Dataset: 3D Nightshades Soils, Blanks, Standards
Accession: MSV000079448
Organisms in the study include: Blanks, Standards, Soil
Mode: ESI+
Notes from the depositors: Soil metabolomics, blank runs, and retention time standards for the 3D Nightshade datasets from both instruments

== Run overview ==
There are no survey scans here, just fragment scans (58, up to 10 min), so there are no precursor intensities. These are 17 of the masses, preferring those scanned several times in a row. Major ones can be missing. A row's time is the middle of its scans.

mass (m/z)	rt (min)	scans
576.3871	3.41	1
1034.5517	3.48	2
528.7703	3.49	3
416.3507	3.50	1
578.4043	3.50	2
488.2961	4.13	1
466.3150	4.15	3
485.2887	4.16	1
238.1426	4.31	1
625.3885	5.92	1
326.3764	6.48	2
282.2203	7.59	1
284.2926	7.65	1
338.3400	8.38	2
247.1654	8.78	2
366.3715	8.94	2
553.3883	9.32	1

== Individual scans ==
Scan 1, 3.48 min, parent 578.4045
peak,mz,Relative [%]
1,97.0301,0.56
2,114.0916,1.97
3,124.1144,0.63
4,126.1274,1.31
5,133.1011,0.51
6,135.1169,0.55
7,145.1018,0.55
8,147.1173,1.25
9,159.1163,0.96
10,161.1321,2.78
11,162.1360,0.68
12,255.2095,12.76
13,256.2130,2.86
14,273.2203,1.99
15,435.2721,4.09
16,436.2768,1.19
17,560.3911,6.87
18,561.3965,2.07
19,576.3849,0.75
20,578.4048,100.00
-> Neutral losses: H2O to 560.3911. Likely CC1CCC2(NC1)OC1CC3C4CCC5CC(OC6OC(CO)C(O)C(O)C6O)CCC5(C)C4CCC3(C)C1C2C or a close isomer (C33H55NO7, [M+H]+). (p = 0.71) Class: Steroids and steroid derivatives.

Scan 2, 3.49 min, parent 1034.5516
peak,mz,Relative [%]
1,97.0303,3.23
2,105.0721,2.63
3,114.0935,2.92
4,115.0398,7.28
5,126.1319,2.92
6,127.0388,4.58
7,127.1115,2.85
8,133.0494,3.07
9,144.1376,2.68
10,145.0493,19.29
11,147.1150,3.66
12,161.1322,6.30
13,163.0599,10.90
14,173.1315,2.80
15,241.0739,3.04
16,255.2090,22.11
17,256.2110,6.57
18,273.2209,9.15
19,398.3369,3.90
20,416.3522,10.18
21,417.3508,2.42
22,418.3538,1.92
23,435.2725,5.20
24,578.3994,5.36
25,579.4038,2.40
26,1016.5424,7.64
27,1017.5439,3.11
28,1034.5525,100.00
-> Level 3: C50H83NO21 | [M+H]+ | Tomatine or isomer | CC1CCC2(NC1)OC1CC3C4CCC5CC(OC6OC(CO)C(OC7OC(CO)C(O)C(OC8OCC(O)C(O)C8O)C7OC7OC(CO)C(O)C(O)C7O)C(O)C6O)CCC5(C)C4CCC3(C)C1C2C. (Steroids and steroid derivatives)

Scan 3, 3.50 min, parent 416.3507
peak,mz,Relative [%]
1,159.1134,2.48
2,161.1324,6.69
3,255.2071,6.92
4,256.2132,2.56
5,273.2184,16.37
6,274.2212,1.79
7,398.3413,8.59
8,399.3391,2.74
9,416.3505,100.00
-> Neutral formula C27H45NO2 ([M+H]+); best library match Tomatidine, SMILES C1CC2(NCC1C)OC1CC3C4CCC5CC(O)CCC5(C)C4CCC3(C)C1C2C. Class: Lipids and lipid-like molecules / Steroids and steroid derivatives.

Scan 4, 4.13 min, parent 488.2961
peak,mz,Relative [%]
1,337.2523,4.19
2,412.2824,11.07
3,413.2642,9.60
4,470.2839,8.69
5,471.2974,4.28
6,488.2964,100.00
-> Neutral losses: H2O to 470.2839, C2H5NO2 to 413.2642. Tentatively glycocholic acid, CC(CCC(=O)NCC(=O)O)C1CCC2C3C(O)CC4CC(O)CCC4(C)C3CC(O)C12C (C26H43NO6, [M+Na]+). (p = 0.58). Class: Steroids and steroid derivatives.
Structure candidates for C26H43NO6 [M+Na]+, most likely first:
  0.58 glycocholic acid, CC(CCC(=O)NCC(=O)O)C1CCC2C3C(O)CC4CC(O)CCC4(C)C3CC(O)C12C
  0.04 CC(CCC(=O)NCC(=O)O)C1CCC2C3CC(O)C4CC(O)CCC4(C)C3CC(O)C12C
  0.38 not listed

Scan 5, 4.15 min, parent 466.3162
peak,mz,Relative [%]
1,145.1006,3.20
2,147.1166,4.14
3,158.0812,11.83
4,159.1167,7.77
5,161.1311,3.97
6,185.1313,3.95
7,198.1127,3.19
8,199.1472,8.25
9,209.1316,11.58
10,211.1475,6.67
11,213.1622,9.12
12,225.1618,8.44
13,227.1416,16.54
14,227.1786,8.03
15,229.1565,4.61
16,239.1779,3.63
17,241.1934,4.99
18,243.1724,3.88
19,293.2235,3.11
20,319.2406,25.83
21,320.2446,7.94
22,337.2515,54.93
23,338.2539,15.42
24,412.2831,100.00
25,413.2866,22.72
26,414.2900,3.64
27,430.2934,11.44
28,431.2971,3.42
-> Appears at about the same time as scan 4, and together they fit one molecule, C26H43NO6, as [M+Na]+ there and [M+H]+ here. glycocholic acid, C26H43NO6, [M+H]+, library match (level 2). SMILES C1CC2C3C(O)CC4CC(O)CCC4(C)C3CC(O)C2(C)C1C(C)CCC(=O)NCC(=O)O Ambiguous: glycohyocholic acid (CC(CCC(=O)NCC(=O)O)C1CCC2C3C(O)C(O)C4CC(O)CCC4(C)C3CCC12C) fits too.

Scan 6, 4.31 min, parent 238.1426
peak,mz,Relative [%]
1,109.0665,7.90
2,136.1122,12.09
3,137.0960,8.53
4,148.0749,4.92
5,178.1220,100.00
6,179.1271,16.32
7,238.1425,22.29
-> Neutral losses: C2H4O2 to 178.1220. C13H20NO3+; most likely C13H19NO3 as [M+H]+. No structure assigned. (p = 0.85)

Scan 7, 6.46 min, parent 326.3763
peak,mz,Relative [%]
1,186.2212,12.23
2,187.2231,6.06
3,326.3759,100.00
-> Didecyl-dimethylammonium, CCCCCCCCCC[N+](C)(C)CCCCCCCCCC or a close isomer (C22H48N, [M]+). (p = 0.96) Class: Organonitrogen compounds.

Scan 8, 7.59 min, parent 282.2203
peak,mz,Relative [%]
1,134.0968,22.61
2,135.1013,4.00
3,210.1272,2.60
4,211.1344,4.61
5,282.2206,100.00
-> Tentatively N-phenyl-4-(2,4,4-trimethylpentan-2-yl)aniline, CC(C)(C)CC(C)(C)c1ccc(Nc2ccccc2)cc1 (C20H27N, [M+H]+). (p = 0.58). Class: Benzene and substituted derivatives.
Structure candidates for C20H27N [M+H]+, most likely first:
  0.58 N-phenyl-4-(2,4,4-trimethylpentan-2-yl)aniline, CC(C)(C)CC(C)(C)c1ccc(Nc2ccccc2)cc1
  0.10 DBDPA, CC(C)(C)c1ccc(Nc2ccc(C(C)(C)C)cc2)cc1
  0.06 4-(2-methylheptan-2-yl)-N-phenylaniline, CCCCCC(C)(C)c1ccc(Nc2ccccc2)cc1
  0.26 not listed

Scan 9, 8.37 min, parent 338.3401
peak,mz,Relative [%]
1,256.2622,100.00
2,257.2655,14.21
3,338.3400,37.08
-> Likely N-cyclohexylhexadecanamide, CCCCCCCCCCCCCCCC(=O)NC1CCCCC1 or a close isomer (C22H43NO, [M+H]+). (p = 0.75) Class: Fatty Acyls.

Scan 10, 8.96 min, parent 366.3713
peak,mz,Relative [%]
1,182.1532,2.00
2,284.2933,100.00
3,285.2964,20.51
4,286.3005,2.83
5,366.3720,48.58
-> Tentatively N-cyclohexyloctadecanamide, CCCCCCCCCCCCCCCCCC(=O)NC1CCCCC1 or a related isomer (C24H47NO, [M+H]+). (p = 0.66)

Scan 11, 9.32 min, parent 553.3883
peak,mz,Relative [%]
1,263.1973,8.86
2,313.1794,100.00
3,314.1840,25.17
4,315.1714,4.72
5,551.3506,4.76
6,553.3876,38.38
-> C30H58NaO5S+; most likely C30H58O5S as [M+Na]+. No structure assigned. (p = 0.71).
Structure candidates for C30H58O5S [M+Na]+, most likely first:
  0.37 Didodecyl 3,3'-sulphinylbispropionate, CCCCCCCCCCCCOC(=O)CC[S+]([O-])CCC(=O)OCCCCCCCCCCCC
  0.63 not listed

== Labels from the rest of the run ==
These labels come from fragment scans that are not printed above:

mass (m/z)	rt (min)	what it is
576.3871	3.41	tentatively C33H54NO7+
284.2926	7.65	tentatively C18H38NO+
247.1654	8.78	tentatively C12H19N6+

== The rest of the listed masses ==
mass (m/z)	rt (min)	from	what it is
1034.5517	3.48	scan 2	tentatively Tomatine or an isomer, C50H83NO21 [M+H]+
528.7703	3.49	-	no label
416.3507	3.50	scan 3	putatively Tomatidine, C27H45NO2 [M+H]+
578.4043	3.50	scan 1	likely CC1CCC2(NC1)OC1CC3C4CCC5CC(OC6OC(CO)C(O)C(O)C6O)CCC5(C)C4CCC3(C)C1C2C or an isomer, C33H55NO7 [M+H]+
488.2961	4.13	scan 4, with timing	probably [M+Na]+ of the molecule that gives 466.3150 (putatively glycocholic acid or an isomer)
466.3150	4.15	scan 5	putatively glycocholic acid or an isomer, C26H43NO6 [M+H]+
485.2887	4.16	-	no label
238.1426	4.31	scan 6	probably C13H19NO3 [M+H]+
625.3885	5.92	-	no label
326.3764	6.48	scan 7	Didecyl-dimethylammonium or an isomer, C22H48N [M]+, usually a lab contaminant
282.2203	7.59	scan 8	tentatively N-phenyl-4-(2,4,4-trimethylpentan-2-yl)aniline, C20H27N [M+H]+, usually a lab contaminant
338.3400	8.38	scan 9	likely N-cyclohexylhexadecanamide or an isomer, C22H43NO [M+H]+, usually a lab contaminant
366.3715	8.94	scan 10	tentatively N-cyclohexyloctadecanamide or an isomer, C24H47NO [M+H]+, usually a lab contaminant
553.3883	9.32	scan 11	probably C30H58O5S [M+Na]+

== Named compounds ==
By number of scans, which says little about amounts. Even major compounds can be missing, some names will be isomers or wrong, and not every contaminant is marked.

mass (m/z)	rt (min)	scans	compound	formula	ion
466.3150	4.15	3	putatively glycocholic acid or an isomer	C26H43NO6	[M+H]+
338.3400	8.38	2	likely N-cyclohexylhexadecanamide or an isomer, usually a lab contaminant	C22H43NO	[M+H]+
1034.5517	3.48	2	tentatively Tomatine or an isomer	C50H83NO21	[M+H]+
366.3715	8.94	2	tentatively N-cyclohexyloctadecanamide or an isomer, usually a lab contaminant	C24H47NO	[M+H]+
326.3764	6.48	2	Didecyl-dimethylammonium or an isomer, usually a lab contaminant	C22H48N	[M]+
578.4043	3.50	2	likely CC1CCC2(NC1)OC1CC3C4CCC5CC(OC6OC(CO)C(O)C(O)C6O)CCC5(C)C4CCC3(C)C1C2C or an isomer	C33H55NO7	[M+H]+
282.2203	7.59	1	tentatively N-phenyl-4-(2,4,4-trimethylpentan-2-yl)aniline, usually a lab contaminant	C20H27N	[M+H]+
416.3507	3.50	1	putatively Tomatidine	C27H45NO2	[M+H]+